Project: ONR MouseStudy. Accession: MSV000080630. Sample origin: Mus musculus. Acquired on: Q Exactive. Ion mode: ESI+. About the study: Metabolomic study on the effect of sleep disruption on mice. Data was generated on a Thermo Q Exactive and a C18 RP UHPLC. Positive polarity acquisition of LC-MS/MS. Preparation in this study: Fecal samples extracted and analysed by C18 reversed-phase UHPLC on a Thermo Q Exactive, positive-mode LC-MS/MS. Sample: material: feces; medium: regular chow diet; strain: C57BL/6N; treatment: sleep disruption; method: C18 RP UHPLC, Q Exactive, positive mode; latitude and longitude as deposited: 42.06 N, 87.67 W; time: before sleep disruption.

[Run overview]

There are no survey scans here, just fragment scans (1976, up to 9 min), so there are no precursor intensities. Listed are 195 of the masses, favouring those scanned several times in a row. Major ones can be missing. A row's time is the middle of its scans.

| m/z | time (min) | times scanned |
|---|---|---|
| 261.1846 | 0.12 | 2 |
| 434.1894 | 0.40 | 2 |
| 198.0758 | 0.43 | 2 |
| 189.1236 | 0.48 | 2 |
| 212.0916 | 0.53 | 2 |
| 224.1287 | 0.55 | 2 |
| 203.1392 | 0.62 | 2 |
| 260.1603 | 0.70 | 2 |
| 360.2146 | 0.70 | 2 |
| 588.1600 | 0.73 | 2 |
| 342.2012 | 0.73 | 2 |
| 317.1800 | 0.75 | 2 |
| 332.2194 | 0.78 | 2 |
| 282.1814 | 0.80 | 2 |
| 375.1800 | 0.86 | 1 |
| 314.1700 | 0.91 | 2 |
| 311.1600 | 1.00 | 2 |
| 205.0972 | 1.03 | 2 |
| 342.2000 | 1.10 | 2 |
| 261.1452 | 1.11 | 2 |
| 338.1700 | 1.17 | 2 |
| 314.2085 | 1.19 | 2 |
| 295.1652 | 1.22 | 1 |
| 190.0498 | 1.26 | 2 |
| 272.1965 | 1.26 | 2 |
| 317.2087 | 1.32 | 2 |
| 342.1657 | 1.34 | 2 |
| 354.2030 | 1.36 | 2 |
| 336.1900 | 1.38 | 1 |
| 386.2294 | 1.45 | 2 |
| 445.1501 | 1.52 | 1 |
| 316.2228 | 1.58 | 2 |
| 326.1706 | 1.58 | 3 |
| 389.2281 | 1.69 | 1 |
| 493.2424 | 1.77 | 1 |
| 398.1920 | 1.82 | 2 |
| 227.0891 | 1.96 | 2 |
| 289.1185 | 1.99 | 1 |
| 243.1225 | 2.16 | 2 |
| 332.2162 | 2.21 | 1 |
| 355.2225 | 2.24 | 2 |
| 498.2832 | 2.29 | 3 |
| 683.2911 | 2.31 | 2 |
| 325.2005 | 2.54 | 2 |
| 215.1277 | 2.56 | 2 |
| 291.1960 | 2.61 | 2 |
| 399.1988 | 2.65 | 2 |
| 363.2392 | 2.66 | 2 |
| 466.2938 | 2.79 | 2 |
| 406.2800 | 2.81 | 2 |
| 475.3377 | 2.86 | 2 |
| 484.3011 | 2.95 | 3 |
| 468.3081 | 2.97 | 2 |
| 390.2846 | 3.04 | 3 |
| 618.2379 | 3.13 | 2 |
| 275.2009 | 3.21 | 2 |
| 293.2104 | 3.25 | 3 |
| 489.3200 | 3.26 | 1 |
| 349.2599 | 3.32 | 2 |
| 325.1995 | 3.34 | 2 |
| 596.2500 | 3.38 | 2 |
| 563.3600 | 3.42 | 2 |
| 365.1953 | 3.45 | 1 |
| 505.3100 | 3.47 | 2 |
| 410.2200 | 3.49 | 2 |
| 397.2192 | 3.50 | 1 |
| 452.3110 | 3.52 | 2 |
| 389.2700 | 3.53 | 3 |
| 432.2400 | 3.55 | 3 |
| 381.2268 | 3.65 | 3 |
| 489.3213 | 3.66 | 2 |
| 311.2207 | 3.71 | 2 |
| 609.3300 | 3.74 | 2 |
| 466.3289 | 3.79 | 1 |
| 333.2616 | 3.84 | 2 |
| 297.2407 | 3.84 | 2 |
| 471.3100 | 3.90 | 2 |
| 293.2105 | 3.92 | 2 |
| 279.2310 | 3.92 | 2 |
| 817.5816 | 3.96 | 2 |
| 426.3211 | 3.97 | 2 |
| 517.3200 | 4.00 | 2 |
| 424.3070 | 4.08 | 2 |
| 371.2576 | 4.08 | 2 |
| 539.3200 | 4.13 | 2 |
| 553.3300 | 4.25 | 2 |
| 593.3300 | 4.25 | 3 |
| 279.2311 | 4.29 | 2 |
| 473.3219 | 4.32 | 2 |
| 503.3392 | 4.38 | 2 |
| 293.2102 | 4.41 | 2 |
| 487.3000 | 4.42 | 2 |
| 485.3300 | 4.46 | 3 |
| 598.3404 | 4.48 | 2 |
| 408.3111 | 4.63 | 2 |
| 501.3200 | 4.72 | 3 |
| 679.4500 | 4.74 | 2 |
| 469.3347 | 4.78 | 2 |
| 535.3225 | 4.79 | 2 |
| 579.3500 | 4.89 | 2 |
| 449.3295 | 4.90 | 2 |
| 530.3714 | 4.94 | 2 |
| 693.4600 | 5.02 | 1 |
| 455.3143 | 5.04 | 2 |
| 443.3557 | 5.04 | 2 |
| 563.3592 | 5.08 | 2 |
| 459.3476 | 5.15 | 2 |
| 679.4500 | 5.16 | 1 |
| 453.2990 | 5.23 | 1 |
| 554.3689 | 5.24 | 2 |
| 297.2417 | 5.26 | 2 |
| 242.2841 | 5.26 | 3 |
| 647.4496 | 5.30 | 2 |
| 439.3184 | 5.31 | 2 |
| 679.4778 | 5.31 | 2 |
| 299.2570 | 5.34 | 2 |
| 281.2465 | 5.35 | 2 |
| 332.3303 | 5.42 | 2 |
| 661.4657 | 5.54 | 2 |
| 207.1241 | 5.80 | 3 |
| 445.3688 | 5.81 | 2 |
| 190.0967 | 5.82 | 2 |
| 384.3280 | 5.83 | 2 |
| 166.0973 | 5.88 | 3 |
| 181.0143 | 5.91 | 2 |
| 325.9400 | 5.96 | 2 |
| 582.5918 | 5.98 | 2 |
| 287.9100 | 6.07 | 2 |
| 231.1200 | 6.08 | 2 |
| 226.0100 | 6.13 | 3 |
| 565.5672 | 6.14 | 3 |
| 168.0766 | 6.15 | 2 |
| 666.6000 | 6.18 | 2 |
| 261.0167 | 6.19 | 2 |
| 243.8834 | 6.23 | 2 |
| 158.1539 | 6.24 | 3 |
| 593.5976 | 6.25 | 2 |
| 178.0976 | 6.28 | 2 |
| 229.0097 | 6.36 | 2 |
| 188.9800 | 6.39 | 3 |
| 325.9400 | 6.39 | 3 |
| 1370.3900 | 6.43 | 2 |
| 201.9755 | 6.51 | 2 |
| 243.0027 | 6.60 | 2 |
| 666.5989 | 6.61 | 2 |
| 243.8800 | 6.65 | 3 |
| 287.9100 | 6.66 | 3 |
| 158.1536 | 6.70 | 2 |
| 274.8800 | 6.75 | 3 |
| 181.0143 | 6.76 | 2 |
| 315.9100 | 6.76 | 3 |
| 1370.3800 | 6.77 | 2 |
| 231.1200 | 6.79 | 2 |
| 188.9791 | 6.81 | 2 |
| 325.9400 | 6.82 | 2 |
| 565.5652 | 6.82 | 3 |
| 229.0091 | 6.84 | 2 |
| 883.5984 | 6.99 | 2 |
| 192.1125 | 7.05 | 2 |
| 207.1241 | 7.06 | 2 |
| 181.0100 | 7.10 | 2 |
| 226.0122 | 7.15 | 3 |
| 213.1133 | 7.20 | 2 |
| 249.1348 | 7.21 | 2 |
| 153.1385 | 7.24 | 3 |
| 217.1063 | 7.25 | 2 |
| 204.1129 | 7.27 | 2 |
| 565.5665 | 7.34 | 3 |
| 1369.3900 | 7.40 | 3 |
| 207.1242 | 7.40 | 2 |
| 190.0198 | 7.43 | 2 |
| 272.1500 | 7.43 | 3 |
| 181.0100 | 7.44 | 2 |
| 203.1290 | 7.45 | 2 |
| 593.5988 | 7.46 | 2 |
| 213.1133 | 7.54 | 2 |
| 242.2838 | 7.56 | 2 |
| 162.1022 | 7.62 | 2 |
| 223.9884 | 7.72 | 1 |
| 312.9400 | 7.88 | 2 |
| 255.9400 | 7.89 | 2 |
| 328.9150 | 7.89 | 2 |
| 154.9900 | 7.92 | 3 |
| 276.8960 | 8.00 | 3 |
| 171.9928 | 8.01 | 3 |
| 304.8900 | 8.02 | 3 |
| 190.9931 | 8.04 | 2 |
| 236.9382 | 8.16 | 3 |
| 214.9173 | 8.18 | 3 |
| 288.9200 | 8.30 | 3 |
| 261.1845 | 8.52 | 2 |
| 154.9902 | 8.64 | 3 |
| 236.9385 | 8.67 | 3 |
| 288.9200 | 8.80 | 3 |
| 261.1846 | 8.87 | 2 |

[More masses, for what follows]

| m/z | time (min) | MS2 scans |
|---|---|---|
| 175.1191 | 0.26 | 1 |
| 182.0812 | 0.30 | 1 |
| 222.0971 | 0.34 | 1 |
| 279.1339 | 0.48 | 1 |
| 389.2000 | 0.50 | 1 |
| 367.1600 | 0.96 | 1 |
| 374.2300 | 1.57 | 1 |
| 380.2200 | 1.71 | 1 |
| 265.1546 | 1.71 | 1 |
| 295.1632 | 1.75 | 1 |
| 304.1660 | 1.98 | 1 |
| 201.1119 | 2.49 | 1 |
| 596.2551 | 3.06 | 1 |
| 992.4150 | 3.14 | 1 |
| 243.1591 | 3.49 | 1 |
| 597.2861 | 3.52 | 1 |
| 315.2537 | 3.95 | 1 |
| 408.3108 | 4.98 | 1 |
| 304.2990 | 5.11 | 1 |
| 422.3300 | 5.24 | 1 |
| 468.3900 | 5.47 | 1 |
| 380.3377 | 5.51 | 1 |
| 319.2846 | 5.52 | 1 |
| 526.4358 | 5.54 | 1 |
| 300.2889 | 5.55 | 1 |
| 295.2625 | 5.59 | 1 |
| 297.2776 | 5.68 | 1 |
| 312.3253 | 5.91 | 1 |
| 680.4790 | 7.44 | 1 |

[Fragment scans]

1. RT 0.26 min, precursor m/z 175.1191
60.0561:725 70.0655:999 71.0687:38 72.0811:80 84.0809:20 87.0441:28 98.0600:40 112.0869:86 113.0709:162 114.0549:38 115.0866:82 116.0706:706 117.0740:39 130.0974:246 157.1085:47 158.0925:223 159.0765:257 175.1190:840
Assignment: Arginine, C6H14N4O2, [M+H]+, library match (level 2). SMILES NC(=N)NCCCC(N)C(=O)O No standard was run, so an isomer is possible.
Annotated peaks:
- 175.1190: C6H15N4O2+ precursor
- 158.0925: C6H12N3O2+ (NH3 lost)
- 157.1085: C6H13N4O+ (H2O lost)
- 130.0974: C5H12N3O+ (CH3NO lost)
- 116.0706: C5H10NO2+ (piece *CCCC(N)C(=O)O)
- 115.0866: C5H11N2O+ (CH4N2O lost)
- 113.0709: C5H9N2O+ (CH6N2O lost)
- 112.0869: C5H10N3+ (CH5NO2 lost)
- 98.0600: C5H8NO+ (CH7N3O lost)
- 72.0811: C4H10N+
- 70.0655: C4H8N+

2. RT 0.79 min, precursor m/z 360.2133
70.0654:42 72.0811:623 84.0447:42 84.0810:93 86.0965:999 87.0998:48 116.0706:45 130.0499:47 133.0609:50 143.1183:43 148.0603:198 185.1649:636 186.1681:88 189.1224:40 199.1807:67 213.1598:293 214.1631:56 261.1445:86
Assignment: [M+H]+ of C16H29N3O6; a weak lead is Leu-Val-Glu, CC(C)CC(N)C(=O)NC(C(=O)NC(CCC(=O)O)C(=O)O)C(C)C or something close to it. Likely class: Polypeptides.
Candidates for C16H29N3O6 [M+H]+, with the chance of each:
- Leu-Val-Glu, CC(C)CC(N)C(=O)NC(C(=O)NC(CCC(=O)O)C(=O)O)C(C)C 8%
- Val-Leu-Glu, CC(C)CC(NC(=O)C(N)C(C)C)C(=O)NC(CCC(=O)O)C(=O)O 6%
- not listed 86%
Annotated peaks:
- 261.1445: C11H21N2O5+ (C5H9NO lost)
- 213.1598: C11H21N2O2+
- 199.1807: C11H23N2O+
- 185.1649: C10H21N2O+
- 148.0603: C5H10NO4+
- 143.1183: C7H15N2O+
- 133.0609: C4H9N2O3+
- 130.0499: C5H8NO3+
- 116.0706: C5H10NO2+
- 86.0965: C5H12N+
- 84.0810: C5H10N+
- 84.0447: C4H6NO+
- 72.0811: C4H10N+
- 70.0654: C4H8N+

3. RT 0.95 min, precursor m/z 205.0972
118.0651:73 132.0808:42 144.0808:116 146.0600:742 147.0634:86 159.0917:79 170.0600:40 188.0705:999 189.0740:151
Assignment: [M+H]+, C11H12N2O2, c1cccc2c(CC(N)C(=O)O)c[nH]c12, Tryptophan [level 2] Alternative with the same formula: O=C(O)CNCc1c[nH]c2ccccc12.
Annotated peaks:
- 188.0705: C11H10NO2+ (NH3 lost)
- 170.0600: C11H8NO+ (H2O + NH3 lost)
- 159.0917: C10H11N2+ (CH2O2 lost)
- 146.0600: C9H8NO+ (C2H5NO lost)
- 144.0808: C10H10N+ (CH3NO2 lost)
- 132.0808: C9H10N+ (C2H3NO2 lost)
- 118.0651: C8H8N+ (C3H5NO2 lost)

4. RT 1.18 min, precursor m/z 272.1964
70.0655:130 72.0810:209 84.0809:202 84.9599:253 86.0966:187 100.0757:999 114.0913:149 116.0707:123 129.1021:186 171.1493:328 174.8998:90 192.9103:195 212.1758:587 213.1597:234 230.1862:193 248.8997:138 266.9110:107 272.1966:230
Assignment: [M+H]+ of C13H25N3O3; best candidate, uncertain: N-[4-[3-acetamidopropyl(acetyl)amino]butyl]acetamide, CC(=O)NCCCCN(CCCNC(C)=O)C(C)=O. Likely class: Carboxylic acids and derivatives.
Candidates for C13H25N3O3 [M+H]+, with the chance of each:
- N-[4-[3-acetamidopropyl(acetyl)amino]butyl]acetamide, CC(=O)NCCCCN(CCCNC(C)=O)C(C)=O 55%
- not listed 45%
Annotated peaks:
- 272.1966: C13H26N3O3+ precursor
- 230.1862: C11H24N3O2+ (C2H2O lost)
- 213.1597: C11H21N2O2+ (C2H5NO lost)
- 212.1758: C11H22N3O+ (C2H4O2 lost)
- 171.1493: C9H19N2O+
- 129.1021: C6H13N2O+
- 116.0707: C5H10NO2+
- 114.0913: C6H12NO+
- 100.0757: C5H10NO+
- 86.0966: C5H12N+
- 84.0809: C5H10N+
- 72.0810: C4H10N+
- 70.0655: C4H8N+

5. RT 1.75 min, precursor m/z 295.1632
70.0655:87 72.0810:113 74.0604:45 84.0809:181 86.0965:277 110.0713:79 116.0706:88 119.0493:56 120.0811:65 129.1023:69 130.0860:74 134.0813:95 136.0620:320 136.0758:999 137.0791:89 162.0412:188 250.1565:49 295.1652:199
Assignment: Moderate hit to H-Tyr-Leu-OH, CC(C)CC(NC(=O)C(N)Cc1ccc(O)cc1)C(=O)O; C15H22N2O4 as [M+H]+. The formula is firmer than the structure. Alternative with the same formula: H-Tyr-Ile-OH (CCC(C)C(NC(=O)C(N)Cc1ccc(O)cc1)C(=O)O).
Annotated peaks:
- 295.1652: C15H23N2O4+ precursor
- 136.0758: C8H10NO+
- 130.0860: C6H12NO2+
- 129.1023: C6H13N2O+
- 120.0811: C8H10N+
- 119.0493: C8H7O+
- 86.0965: C5H12N+
- 84.0809: C5H10N+
- 72.0810: C4H10N+
- 70.0655: C4H8N+

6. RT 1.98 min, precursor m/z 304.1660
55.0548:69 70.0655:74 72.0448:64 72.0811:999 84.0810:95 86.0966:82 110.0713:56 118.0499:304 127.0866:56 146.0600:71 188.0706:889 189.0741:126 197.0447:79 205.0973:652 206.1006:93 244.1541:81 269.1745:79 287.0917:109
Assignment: Formula C16H21N3O3, ion [M+H]+. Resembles Val-trp (c1cccc2c(CC(NC(=O)C(N)C(C)C)C(=O)O)c[nH]c12) but not peak for peak; possibly an isomer. Compound class: Organic acids and derivatives / Carboxylic acids and derivatives.
Annotated peaks:
- 205.0973: C11H13N2O2+ (C5H9NO lost)
- 188.0706: C11H10NO2+
- 146.0600: C9H8NO+
- 127.0866: C6H11N2O+
- 110.0713: C5H8N3+
- 86.0966: C5H12N+
- 84.0810: C5H10N+
- 72.0811: C4H10N+
- 70.0655: C4H8N+
- 55.0548: C4H7+

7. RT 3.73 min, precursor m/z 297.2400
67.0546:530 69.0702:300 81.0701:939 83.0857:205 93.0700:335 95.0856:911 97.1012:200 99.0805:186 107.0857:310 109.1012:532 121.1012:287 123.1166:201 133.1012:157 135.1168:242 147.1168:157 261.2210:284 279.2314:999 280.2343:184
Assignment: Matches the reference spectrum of FA 18:2;O: C18H32O3, ion [M+H]+. (fatty acid).
Annotated peaks:
- 279.2314: C18H31O2+ (H2O lost)
- 261.2210: C18H29O+ (2 H2O lost)
- 147.1168: C11H15+
- 135.1168: C10H15+
- 123.1166: C9H15+
- 109.1012: C8H13+
- 107.0857: C8H11+
- 99.0805: C6H11O+
- 97.1012: C7H13+
- 95.0856: C7H11+
- 93.0700: C7H9+
- 83.0857: C6H11+
- 81.0701: C6H9+
- 69.0702: C5H9+
- 67.0546: C5H7+

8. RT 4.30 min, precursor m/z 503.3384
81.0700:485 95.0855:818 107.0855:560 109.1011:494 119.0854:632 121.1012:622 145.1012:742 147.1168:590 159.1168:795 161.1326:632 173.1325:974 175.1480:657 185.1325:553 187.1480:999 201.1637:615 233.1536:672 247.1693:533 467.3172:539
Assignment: Tentative: ilexgeninA (C30H46O6, [M+H]+), CC1CCC2(C(=O)O)CCC3(C)C(=CCC4C5(C)CCC(O)C(C)(C(=O)O)C5CCC43C)C2C1(C)O, or a close isomer.
Annotated peaks:
- 467.3172: C30H43O4+ (2 H2O lost)
- 247.1693: C16H23O2+
- 201.1637: C15H21+
- 187.1480: C14H19+
- 185.1325: C14H17+
- 175.1480: C13H19+
- 173.1325: C13H17+
- 161.1326: C12H17+
- 159.1168: C12H15+
- 147.1168: C11H15+
- 145.1012: C11H13+
- 119.0854: C9H11+
- 109.1011: C8H13+
- 107.0855: C8H11+
- 95.0855: C7H11+
- 81.0700: C6H9+

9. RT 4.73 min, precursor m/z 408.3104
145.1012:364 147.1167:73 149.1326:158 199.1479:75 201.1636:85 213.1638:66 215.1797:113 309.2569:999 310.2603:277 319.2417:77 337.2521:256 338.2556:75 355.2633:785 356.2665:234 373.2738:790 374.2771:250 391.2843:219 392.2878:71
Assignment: Level 3: C24H38O4 | [M+NH4]+ | 12-Ketolithocholic acid or isomer | CC12CCC(O)CC1CCC1C2CC(=O)C2(C)C(C(C)CCC(=O)O)CCC12. (Steroids and steroid derivatives).
Annotated peaks:
- 391.2843: C24H39O4+ (NH3 lost)
- 373.2738: C24H37O3+ (H2O + NH3 lost)
- 355.2633: C24H35O2+ (2 H2O + NH3 lost)
- 337.2521: C24H33O+
- 309.2569: C23H33+
- 215.1797: C16H23+
- 213.1638: C16H21+
- 201.1636: C15H21+
- 199.1479: C15H19+
- 149.1326: C11H17+
- 147.1167: C11H15+
- 145.1012: C11H13+

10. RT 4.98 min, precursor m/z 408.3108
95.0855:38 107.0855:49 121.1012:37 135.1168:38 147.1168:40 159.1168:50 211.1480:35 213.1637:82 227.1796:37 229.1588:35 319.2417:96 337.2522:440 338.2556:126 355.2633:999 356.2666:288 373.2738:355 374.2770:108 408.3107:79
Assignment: [M+NH4]+ of C24H38O4; a weak lead is 7alpha-hydroxy-3-oxo-5beta-cholan-24-oate, CC(CCC(=O)O)C1CCC2C3C(O)CC4CC(=O)CCC4(C)C3CCC12C or something close to it.
Candidates for C24H38O4 [M+NH4]+, with the chance of each:
- 7alpha-hydroxy-3-oxo-5beta-cholan-24-oate, CC(CCC(=O)O)C1CCC2C3C(O)CC4CC(=O)CCC4(C)C3CCC12C 41%
- 12alpha-hydroxy-3-oxo-5beta-cholan-24-oate, CC(CCC(=O)O)C1CCC2C3CCC4CC(=O)CCC4(C)C3CC(O)C12C 24%
- 3beta-Hydroxy-11-oxo-5beta-cholan-24-oic Acid, CC(CCC(=O)O)C1CCC2C3CCC4CC(O)CCC4(C)C3C(=O)CC12C 6%
- CC(CCC(=O)O)C1CCC2C3CC(=O)C4CC(O)CCC4(C)C3CCC12C 5%
- not listed 24%
Annotated peaks:
- 408.3107: C24H42NO4+ precursor
- 373.2738: C24H37O3+ (H2O + NH3 lost)
- 355.2633: C24H35O2+ (2 H2O + NH3 lost)
- 337.2522: C24H33O+
- 319.2417: C24H31+
- 213.1637: C16H21+
- 159.1168: C12H15+
- 147.1168: C11H15+
- 107.0855: C8H11+

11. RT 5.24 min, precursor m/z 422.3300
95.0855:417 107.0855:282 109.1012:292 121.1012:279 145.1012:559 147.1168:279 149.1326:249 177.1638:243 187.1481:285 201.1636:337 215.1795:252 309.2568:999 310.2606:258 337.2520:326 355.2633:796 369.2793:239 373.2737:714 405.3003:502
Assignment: [M+NH4]+ of C25H40O4; probably methyl (3alpha)-3-hydroxy-12-oxocholan-24-oate, COC(=O)CCC(C)C1CCC2C3CCC4CC(O)CCC4(C)C3CC(=O)C12C or a near isomer.
Candidates for C25H40O4 [M+NH4]+, with the chance of each:
- methyl (3alpha)-3-hydroxy-12-oxocholan-24-oate, COC(=O)CCC(C)C1CCC2C3CCC4CC(O)CCC4(C)C3CC(=O)C12C 35%
- COC1CCC2(C)C(CCC3C2CC(=O)C2(C)C(C(C)CCC(=O)O)CCC32)C1 9%
- COC(=O)CCC(C)C1CCC2C3CCC4CCCCC4(C)C3C(O)C(=O)C12C 3%
- not listed 53%
Annotated peaks:
- 405.3003: C25H41O4+ (NH3 lost)
- 373.2737: C24H37O3+
- 369.2793: C25H37O2+ (2 H2O + NH3 lost)
- 355.2633: C24H35O2+
- 337.2520: C24H33O+
- 309.2568: C23H33+
- 215.1795: C16H23+
- 201.1636: C15H21+
- 187.1481: C14H19+
- 177.1638: C13H21+
- 149.1326: C11H17+
- 147.1168: C11H15+
- 145.1012: C11H13+
- 109.1012: C8H13+
- 107.0855: C8H11+
- 95.0855: C7H11+

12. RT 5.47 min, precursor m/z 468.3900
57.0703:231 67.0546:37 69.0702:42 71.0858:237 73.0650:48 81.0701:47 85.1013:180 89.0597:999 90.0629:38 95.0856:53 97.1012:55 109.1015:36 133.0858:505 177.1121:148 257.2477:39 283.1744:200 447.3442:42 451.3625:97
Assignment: [M+NH4]+ of C24H50O7; a weak lead is Hexaethylene glycol monododecyl ether, CCCCCCCCCCCCOCCOCCOCCOCCOCCOCCO or something close to it. Likely class: Organooxygen compounds.
Annotated peaks:
- 451.3625: C24H51O7+ (NH3 lost)
- 283.1744: C12H27O7+
- 97.1012: C7H13+
- 95.0856: C7H11+
- 85.1013: C6H13+
- 81.0701: C6H9+
- 73.0650: C4H9O+
- 71.0858: C5H11+
- 69.0702: C5H9+
- 57.0703: C4H9+

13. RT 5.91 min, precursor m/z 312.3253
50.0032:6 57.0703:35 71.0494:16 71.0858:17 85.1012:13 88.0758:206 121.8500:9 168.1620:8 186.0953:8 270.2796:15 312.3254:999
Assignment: [M+H]+ of C20H41NO; a weak lead is N-hexadecylbutanamide, CCCCCCCCCCCCCCCCNC(=O)CCC or something close to it.
Candidates for C20H41NO [M+H]+, with the chance of each:
- N-hexadecylbutanamide, CCCCCCCCCCCCCCCCNC(=O)CCC 35%
- N-hexadecyl-2-methylpropanamide, CCCCCCCCCCCCCCCCNC(=O)C(C)C 4%
- not listed 61%
Annotated peaks:
- 312.3254: C20H42NO+ precursor
- 270.2796: C17H36NO+ (C3H6 lost)
- 88.0758: C4H10NO+
- 85.1012: C6H13+
- 71.0858: C5H11+
- 71.0494: C4H7O+
- 57.0703: C4H9+

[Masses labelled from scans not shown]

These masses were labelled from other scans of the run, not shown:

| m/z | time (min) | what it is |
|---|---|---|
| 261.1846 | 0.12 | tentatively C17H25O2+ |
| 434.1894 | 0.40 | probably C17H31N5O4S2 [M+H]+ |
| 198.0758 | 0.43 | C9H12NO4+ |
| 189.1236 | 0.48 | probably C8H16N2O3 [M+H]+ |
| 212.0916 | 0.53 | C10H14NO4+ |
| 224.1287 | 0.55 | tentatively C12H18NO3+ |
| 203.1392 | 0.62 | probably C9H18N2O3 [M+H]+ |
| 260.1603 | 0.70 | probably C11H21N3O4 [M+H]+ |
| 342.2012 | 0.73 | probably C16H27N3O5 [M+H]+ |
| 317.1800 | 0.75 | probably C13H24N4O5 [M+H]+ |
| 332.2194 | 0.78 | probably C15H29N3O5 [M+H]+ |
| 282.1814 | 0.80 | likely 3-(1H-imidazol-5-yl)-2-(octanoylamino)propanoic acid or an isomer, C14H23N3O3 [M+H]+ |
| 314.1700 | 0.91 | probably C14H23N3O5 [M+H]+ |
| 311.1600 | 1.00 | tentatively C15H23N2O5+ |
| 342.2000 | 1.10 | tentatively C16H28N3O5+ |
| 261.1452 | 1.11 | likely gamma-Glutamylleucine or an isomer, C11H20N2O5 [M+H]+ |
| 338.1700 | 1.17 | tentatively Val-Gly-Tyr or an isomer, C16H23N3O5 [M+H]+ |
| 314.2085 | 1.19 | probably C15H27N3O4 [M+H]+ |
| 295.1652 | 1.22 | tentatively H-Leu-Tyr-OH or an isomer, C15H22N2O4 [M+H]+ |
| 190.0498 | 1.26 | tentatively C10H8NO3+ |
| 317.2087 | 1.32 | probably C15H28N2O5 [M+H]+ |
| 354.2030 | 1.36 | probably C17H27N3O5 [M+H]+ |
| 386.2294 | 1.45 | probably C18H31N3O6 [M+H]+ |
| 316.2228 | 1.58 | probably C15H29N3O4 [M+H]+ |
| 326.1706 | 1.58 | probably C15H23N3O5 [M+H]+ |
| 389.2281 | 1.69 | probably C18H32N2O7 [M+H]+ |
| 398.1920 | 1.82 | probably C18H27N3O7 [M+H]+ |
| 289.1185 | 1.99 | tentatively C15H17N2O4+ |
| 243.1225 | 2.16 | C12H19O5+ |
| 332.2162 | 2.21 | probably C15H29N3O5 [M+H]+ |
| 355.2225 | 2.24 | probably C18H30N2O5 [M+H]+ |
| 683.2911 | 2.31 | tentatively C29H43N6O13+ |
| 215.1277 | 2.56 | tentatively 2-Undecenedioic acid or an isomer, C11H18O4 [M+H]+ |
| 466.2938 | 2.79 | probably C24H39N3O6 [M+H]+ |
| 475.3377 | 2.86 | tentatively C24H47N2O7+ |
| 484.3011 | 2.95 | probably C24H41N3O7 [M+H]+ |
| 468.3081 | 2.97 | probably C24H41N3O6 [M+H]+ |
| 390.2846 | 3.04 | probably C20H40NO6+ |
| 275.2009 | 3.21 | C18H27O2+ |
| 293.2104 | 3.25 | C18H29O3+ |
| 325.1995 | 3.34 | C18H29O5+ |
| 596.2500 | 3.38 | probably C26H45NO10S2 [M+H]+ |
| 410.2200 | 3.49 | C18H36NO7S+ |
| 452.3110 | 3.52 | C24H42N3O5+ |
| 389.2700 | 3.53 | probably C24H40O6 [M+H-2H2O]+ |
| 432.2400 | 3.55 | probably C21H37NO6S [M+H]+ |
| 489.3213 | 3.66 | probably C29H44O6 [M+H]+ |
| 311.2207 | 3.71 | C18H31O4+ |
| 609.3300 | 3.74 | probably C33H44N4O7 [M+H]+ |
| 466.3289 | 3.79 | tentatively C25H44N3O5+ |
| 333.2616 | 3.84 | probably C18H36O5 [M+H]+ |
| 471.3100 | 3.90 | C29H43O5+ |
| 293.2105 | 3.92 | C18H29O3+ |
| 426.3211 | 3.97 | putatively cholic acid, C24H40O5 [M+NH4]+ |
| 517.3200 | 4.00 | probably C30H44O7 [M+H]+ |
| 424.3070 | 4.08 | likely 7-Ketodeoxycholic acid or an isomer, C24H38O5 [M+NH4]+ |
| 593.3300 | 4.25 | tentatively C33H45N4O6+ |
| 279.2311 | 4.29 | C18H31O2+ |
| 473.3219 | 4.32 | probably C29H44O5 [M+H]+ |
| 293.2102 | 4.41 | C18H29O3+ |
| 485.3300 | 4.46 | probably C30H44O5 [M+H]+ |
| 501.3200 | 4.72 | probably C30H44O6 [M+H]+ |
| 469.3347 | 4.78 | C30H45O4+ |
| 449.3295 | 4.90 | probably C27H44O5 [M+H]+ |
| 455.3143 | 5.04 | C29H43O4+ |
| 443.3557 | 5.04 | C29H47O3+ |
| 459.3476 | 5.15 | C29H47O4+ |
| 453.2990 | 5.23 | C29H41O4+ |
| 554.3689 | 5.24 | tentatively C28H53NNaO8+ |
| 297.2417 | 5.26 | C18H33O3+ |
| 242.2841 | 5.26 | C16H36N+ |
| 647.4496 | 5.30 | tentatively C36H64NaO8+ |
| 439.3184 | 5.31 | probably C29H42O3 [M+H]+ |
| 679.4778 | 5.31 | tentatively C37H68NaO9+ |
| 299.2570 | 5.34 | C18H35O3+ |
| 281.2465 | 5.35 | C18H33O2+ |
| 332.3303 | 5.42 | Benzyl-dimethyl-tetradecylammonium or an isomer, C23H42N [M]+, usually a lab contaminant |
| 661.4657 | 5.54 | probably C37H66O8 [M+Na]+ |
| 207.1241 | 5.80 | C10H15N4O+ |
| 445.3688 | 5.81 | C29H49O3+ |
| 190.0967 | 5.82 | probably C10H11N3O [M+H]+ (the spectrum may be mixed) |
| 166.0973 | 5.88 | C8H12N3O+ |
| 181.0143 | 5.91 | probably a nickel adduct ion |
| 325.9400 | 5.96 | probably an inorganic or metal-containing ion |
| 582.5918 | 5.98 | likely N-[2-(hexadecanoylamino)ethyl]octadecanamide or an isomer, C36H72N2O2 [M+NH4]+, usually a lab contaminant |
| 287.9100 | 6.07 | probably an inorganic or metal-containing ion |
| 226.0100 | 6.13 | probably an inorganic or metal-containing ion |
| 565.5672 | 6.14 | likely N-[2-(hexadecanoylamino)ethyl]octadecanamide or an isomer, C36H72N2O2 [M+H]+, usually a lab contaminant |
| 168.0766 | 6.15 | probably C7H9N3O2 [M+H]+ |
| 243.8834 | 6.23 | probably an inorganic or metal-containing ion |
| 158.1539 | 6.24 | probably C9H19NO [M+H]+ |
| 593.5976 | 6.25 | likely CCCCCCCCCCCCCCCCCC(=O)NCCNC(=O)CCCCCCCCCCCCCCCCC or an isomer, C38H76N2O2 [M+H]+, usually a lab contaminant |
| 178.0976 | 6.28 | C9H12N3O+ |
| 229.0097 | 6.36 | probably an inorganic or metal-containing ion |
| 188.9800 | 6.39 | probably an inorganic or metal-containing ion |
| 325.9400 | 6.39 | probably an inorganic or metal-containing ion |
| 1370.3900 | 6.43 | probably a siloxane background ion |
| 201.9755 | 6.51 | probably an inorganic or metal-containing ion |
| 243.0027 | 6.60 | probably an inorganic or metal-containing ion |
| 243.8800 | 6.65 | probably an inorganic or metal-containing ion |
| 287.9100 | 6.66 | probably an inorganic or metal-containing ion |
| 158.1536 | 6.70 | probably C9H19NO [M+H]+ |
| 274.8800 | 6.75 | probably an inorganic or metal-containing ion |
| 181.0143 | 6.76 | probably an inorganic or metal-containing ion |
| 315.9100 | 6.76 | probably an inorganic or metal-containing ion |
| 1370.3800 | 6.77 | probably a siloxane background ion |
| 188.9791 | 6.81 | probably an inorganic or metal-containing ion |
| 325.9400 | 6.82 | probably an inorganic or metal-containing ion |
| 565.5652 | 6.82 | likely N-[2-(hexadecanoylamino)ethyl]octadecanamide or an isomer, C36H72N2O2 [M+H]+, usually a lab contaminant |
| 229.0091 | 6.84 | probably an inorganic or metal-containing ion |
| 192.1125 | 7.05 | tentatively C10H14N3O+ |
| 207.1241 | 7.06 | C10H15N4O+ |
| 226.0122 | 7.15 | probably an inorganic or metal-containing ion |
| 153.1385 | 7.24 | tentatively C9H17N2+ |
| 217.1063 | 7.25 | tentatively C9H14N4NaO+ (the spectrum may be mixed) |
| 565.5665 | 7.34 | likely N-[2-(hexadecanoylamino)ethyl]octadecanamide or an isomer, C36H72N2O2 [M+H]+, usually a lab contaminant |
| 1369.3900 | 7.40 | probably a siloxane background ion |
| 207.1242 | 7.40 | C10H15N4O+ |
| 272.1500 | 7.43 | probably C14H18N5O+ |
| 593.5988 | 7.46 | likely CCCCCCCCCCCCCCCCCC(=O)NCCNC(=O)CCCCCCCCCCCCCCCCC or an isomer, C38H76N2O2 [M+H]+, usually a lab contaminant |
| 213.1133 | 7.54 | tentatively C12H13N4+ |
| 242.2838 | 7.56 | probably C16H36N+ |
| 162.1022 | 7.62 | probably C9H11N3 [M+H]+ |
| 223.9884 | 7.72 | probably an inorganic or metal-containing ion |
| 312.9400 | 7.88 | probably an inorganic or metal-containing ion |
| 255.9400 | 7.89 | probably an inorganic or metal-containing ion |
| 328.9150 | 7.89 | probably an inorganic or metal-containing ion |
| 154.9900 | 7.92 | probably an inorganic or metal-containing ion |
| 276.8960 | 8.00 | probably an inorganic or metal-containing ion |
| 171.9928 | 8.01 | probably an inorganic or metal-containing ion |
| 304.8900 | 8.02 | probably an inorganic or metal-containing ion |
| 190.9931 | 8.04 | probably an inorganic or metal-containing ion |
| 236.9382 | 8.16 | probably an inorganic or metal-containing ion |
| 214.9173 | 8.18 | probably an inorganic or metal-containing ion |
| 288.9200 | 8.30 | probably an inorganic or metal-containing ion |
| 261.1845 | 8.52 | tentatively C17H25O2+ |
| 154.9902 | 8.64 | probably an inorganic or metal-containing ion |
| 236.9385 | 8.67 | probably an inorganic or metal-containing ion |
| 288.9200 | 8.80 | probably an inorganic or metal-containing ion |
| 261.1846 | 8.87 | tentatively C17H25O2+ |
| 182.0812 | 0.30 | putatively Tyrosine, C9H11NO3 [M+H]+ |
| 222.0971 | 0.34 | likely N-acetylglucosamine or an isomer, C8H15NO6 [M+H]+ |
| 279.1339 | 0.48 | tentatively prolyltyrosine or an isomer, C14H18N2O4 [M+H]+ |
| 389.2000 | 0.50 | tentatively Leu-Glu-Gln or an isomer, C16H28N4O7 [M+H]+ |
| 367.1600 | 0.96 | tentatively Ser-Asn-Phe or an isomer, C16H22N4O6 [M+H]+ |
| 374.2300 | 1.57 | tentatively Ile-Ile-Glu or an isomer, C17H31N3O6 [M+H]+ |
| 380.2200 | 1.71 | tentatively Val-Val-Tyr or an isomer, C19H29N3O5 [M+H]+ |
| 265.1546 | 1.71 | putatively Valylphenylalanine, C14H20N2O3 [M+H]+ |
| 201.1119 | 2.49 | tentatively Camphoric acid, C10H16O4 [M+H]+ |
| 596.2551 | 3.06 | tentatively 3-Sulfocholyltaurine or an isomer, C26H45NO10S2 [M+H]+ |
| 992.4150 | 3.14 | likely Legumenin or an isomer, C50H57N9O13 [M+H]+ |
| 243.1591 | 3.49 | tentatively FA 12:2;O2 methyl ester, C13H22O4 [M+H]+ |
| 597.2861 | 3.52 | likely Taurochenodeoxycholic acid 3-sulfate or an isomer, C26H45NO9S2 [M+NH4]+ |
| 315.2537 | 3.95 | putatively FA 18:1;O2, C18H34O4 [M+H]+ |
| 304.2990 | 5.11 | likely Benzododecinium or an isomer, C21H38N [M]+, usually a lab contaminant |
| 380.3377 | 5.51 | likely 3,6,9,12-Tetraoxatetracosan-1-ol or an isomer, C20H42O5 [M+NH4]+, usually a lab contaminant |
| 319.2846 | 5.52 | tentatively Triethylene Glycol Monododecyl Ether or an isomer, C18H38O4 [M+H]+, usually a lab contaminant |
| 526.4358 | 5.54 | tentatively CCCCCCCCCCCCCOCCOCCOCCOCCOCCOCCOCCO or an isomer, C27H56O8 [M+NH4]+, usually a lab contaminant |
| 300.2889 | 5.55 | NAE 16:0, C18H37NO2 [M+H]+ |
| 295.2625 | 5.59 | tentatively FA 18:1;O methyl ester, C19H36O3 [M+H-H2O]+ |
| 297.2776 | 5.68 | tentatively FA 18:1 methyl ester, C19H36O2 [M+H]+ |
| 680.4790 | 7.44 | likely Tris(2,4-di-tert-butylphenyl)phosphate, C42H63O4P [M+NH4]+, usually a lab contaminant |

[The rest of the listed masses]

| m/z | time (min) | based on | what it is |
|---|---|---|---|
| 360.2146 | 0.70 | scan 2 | tentatively Leu-Val-Glu or an isomer, C16H29N3O6 [M+H]+ |
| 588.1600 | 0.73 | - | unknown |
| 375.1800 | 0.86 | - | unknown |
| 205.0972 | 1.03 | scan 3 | putatively Tryptophan or an isomer, C11H12N2O2 [M+H]+ |
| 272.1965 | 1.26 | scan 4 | tentatively N-[4-[3-acetamidopropyl(acetyl)amino]butyl]acetamide, C13H25N3O3 [M+H]+ |
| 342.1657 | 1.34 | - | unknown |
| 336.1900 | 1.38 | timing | probably [M+H-H2O]+ of the molecule that gives 354.2030 (C17H27N3O5) |
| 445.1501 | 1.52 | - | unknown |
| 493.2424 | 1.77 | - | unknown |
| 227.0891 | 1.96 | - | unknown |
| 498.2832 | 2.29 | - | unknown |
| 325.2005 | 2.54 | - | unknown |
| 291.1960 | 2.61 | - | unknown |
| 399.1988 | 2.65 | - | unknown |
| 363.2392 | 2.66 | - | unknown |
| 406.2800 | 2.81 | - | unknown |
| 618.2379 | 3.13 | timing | probably [M+Na]+ of the molecule that gives 596.2551 (tentatively 3-Sulfocholyltaurine or an isomer) |
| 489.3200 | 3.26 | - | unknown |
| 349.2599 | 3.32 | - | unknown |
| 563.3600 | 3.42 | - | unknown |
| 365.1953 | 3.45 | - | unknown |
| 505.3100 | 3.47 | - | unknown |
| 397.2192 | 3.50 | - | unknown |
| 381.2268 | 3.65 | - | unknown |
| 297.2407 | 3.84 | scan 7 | putatively FA 18:2;O, C18H32O3 [M+H]+ |
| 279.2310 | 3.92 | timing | probably [M+H-H2O]+ of the molecule that gives 297.2407 (putatively FA 18:2;O) |
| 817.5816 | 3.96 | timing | probably [2M+H]+ of the molecule that gives 426.3211 (putatively cholic acid) |
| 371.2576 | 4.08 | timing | probably [M+H-2H2O]+ of the molecule that gives 424.3070 (likely 7-Ketodeoxycholic acid or an isomer) |
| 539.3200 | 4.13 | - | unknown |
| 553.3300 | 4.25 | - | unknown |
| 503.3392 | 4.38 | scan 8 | tentatively ilexgeninA or an isomer, C30H46O6 [M+H]+ |
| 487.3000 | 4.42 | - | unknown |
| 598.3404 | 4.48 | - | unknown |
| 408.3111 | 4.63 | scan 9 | tentatively 12-Ketolithocholic acid or an isomer, C24H38O4 [M+NH4]+ |
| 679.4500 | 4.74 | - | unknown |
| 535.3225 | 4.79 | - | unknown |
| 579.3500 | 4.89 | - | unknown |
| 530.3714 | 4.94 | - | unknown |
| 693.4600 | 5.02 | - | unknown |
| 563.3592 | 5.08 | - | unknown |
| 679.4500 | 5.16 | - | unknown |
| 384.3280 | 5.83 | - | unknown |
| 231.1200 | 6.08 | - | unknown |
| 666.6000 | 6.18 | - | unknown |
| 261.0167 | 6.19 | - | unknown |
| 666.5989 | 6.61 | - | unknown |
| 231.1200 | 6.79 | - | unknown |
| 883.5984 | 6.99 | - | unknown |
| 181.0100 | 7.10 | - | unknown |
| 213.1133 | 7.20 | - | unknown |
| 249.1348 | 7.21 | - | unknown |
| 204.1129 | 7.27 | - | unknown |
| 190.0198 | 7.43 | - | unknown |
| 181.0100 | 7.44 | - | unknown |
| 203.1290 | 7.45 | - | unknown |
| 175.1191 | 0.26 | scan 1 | putatively Arginine, C6H14N4O2 [M+H]+ |
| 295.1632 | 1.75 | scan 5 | tentatively H-Tyr-Leu-OH or an isomer, C15H22N2O4 [M+H]+ |
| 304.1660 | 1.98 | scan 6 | tentatively Val-trp or an isomer, C16H21N3O3 [M+H]+ |
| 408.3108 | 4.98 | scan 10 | tentatively 7alpha-hydroxy-3-oxo-5beta-cholan-24-oate or an isomer, C24H38O4 [M+NH4]+ |
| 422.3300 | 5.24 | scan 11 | likely methyl (3alpha)-3-hydroxy-12-oxocholan-24-oate or an isomer, C25H40O4 [M+NH4]+ |
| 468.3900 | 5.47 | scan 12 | tentatively Hexaethylene glycol monododecyl ether or an isomer, C24H50O7 [M+NH4]+, usually a lab contaminant |
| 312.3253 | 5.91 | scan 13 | tentatively N-hexadecylbutanamide or an isomer, C20H41NO [M+H]+, usually a lab contaminant |

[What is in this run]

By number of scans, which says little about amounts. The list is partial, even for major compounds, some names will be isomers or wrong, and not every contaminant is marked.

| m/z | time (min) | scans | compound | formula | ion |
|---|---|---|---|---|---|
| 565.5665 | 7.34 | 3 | likely N-[2-(hexadecanoylamino)ethyl]octadecanamide or an isomer, usually a lab contaminant | C36H72N2O2 | [M+H]+ |
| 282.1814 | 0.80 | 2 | likely 3-(1H-imidazol-5-yl)-2-(octanoylamino)propanoic acid or an isomer | C14H23N3O3 | [M+H]+ |
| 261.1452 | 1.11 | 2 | likely gamma-Glutamylleucine or an isomer | C11H20N2O5 | [M+H]+ |
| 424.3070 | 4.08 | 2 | likely 7-Ketodeoxycholic acid or an isomer | C24H38O5 | [M+NH4]+ |
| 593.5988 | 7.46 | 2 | likely CCCCCCCCCCCCCCCCCC(=O)NCCNC(=O)CCCCCCCCCCCCCCCCC or an isomer, usually a lab contaminant | C38H76N2O2 | [M+H]+ |
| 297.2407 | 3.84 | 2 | putatively FA 18:2;O | C18H32O3 | [M+H]+ |
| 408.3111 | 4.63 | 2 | tentatively 12-Ketolithocholic acid or an isomer | C24H38O4 | [M+NH4]+ |
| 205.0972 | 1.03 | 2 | putatively Tryptophan or an isomer | C11H12N2O2 | [M+H]+ |
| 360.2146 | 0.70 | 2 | tentatively Leu-Val-Glu or an isomer | C16H29N3O6 | [M+H]+ |
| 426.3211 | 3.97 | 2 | putatively cholic acid | C24H40O5 | [M+NH4]+ |
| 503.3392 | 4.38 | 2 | tentatively ilexgeninA or an isomer | C30H46O6 | [M+H]+ |
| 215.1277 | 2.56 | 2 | tentatively 2-Undecenedioic acid or an isomer | C11H18O4 | [M+H]+ |
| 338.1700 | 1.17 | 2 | tentatively Val-Gly-Tyr or an isomer | C16H23N3O5 | [M+H]+ |
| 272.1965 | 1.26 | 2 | tentatively N-[4-[3-acetamidopropyl(acetyl)amino]butyl]acetamide | C13H25N3O3 | [M+H]+ |
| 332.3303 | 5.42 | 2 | Benzyl-dimethyl-tetradecylammonium or an isomer, usually a lab contaminant | C23H42N | [M]+ |
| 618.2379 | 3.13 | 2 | tentatively 3-Sulfocholyltaurine or an isomer | C26H45NO10S2 | probably [M+Na]+ |
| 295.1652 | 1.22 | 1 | tentatively H-Leu-Tyr-OH or an isomer | C15H22N2O4 | [M+H]+ |
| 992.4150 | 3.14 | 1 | likely Legumenin or an isomer | C50H57N9O13 | [M+H]+ |
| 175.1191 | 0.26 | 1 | putatively Arginine | C6H14N4O2 | [M+H]+ |
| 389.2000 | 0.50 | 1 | tentatively Leu-Glu-Gln or an isomer | C16H28N4O7 | [M+H]+ |
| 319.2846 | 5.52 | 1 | tentatively Triethylene Glycol Monododecyl Ether or an isomer, usually a lab contaminant | C18H38O4 | [M+H]+ |
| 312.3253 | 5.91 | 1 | tentatively N-hexadecylbutanamide or an isomer, usually a lab contaminant | C20H41NO | [M+H]+ |
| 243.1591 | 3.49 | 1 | tentatively FA 12:2;O2 methyl ester | C13H22O4 | [M+H]+ |
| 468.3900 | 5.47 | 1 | tentatively Hexaethylene glycol monododecyl ether or an isomer, usually a lab contaminant | C24H50O7 | [M+NH4]+ |
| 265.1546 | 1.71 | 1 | putatively Valylphenylalanine | C14H20N2O3 | [M+H]+ |
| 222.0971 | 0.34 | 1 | likely N-acetylglucosamine or an isomer | C8H15NO6 | [M+H]+ |
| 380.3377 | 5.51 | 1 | likely 3,6,9,12-Tetraoxatetracosan-1-ol or an isomer, usually a lab contaminant | C20H42O5 | [M+NH4]+ |
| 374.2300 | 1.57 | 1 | tentatively Ile-Ile-Glu or an isomer | C17H31N3O6 | [M+H]+ |
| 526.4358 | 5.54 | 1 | tentatively CCCCCCCCCCCCCOCCOCCOCCOCCOCCOCCOCCO or an isomer, usually a lab contaminant | C27H56O8 | [M+NH4]+ |
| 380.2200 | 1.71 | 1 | tentatively Val-Val-Tyr or an isomer | C19H29N3O5 | [M+H]+ |
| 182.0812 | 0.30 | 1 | putatively Tyrosine | C9H11NO3 | [M+H]+ |
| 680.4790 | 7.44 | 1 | likely Tris(2,4-di-tert-butylphenyl)phosphate, usually a lab contaminant | C42H63O4P | [M+NH4]+ |
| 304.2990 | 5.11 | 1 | likely Benzododecinium or an isomer, usually a lab contaminant | C21H38N | [M]+ |
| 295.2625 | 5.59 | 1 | tentatively FA 18:1;O methyl ester | C19H36O3 | [M+H-H2O]+ |
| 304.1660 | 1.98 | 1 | tentatively Val-trp or an isomer | C16H21N3O3 | [M+H]+ |
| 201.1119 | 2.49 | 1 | tentatively Camphoric acid | C10H16O4 | [M+H]+ |
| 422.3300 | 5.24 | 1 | likely methyl (3alpha)-3-hydroxy-12-oxocholan-24-oate or an isomer | C25H40O4 | [M+NH4]+ |
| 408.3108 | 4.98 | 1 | tentatively 7alpha-hydroxy-3-oxo-5beta-cholan-24-oate or an isomer | C24H38O4 | [M+NH4]+ |
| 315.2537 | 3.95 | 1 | putatively FA 18:1;O2 | C18H34O4 | [M+H]+ |
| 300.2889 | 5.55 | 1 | NAE 16:0 | C18H37NO2 | [M+H]+ |
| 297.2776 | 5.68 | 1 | tentatively FA 18:1 methyl ester | C19H36O2 | [M+H]+ |
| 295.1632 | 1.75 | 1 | tentatively H-Tyr-Leu-OH or an isomer | C15H22N2O4 | [M+H]+ |
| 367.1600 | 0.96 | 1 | tentatively Ser-Asn-Phe or an isomer | C16H22N4O6 | [M+H]+ |
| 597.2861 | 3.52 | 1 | likely Taurochenodeoxycholic acid 3-sulfate or an isomer | C26H45NO9S2 | [M+NH4]+ |
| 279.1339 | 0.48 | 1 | tentatively prolyltyrosine or an isomer | C14H18N2O4 | [M+H]+ |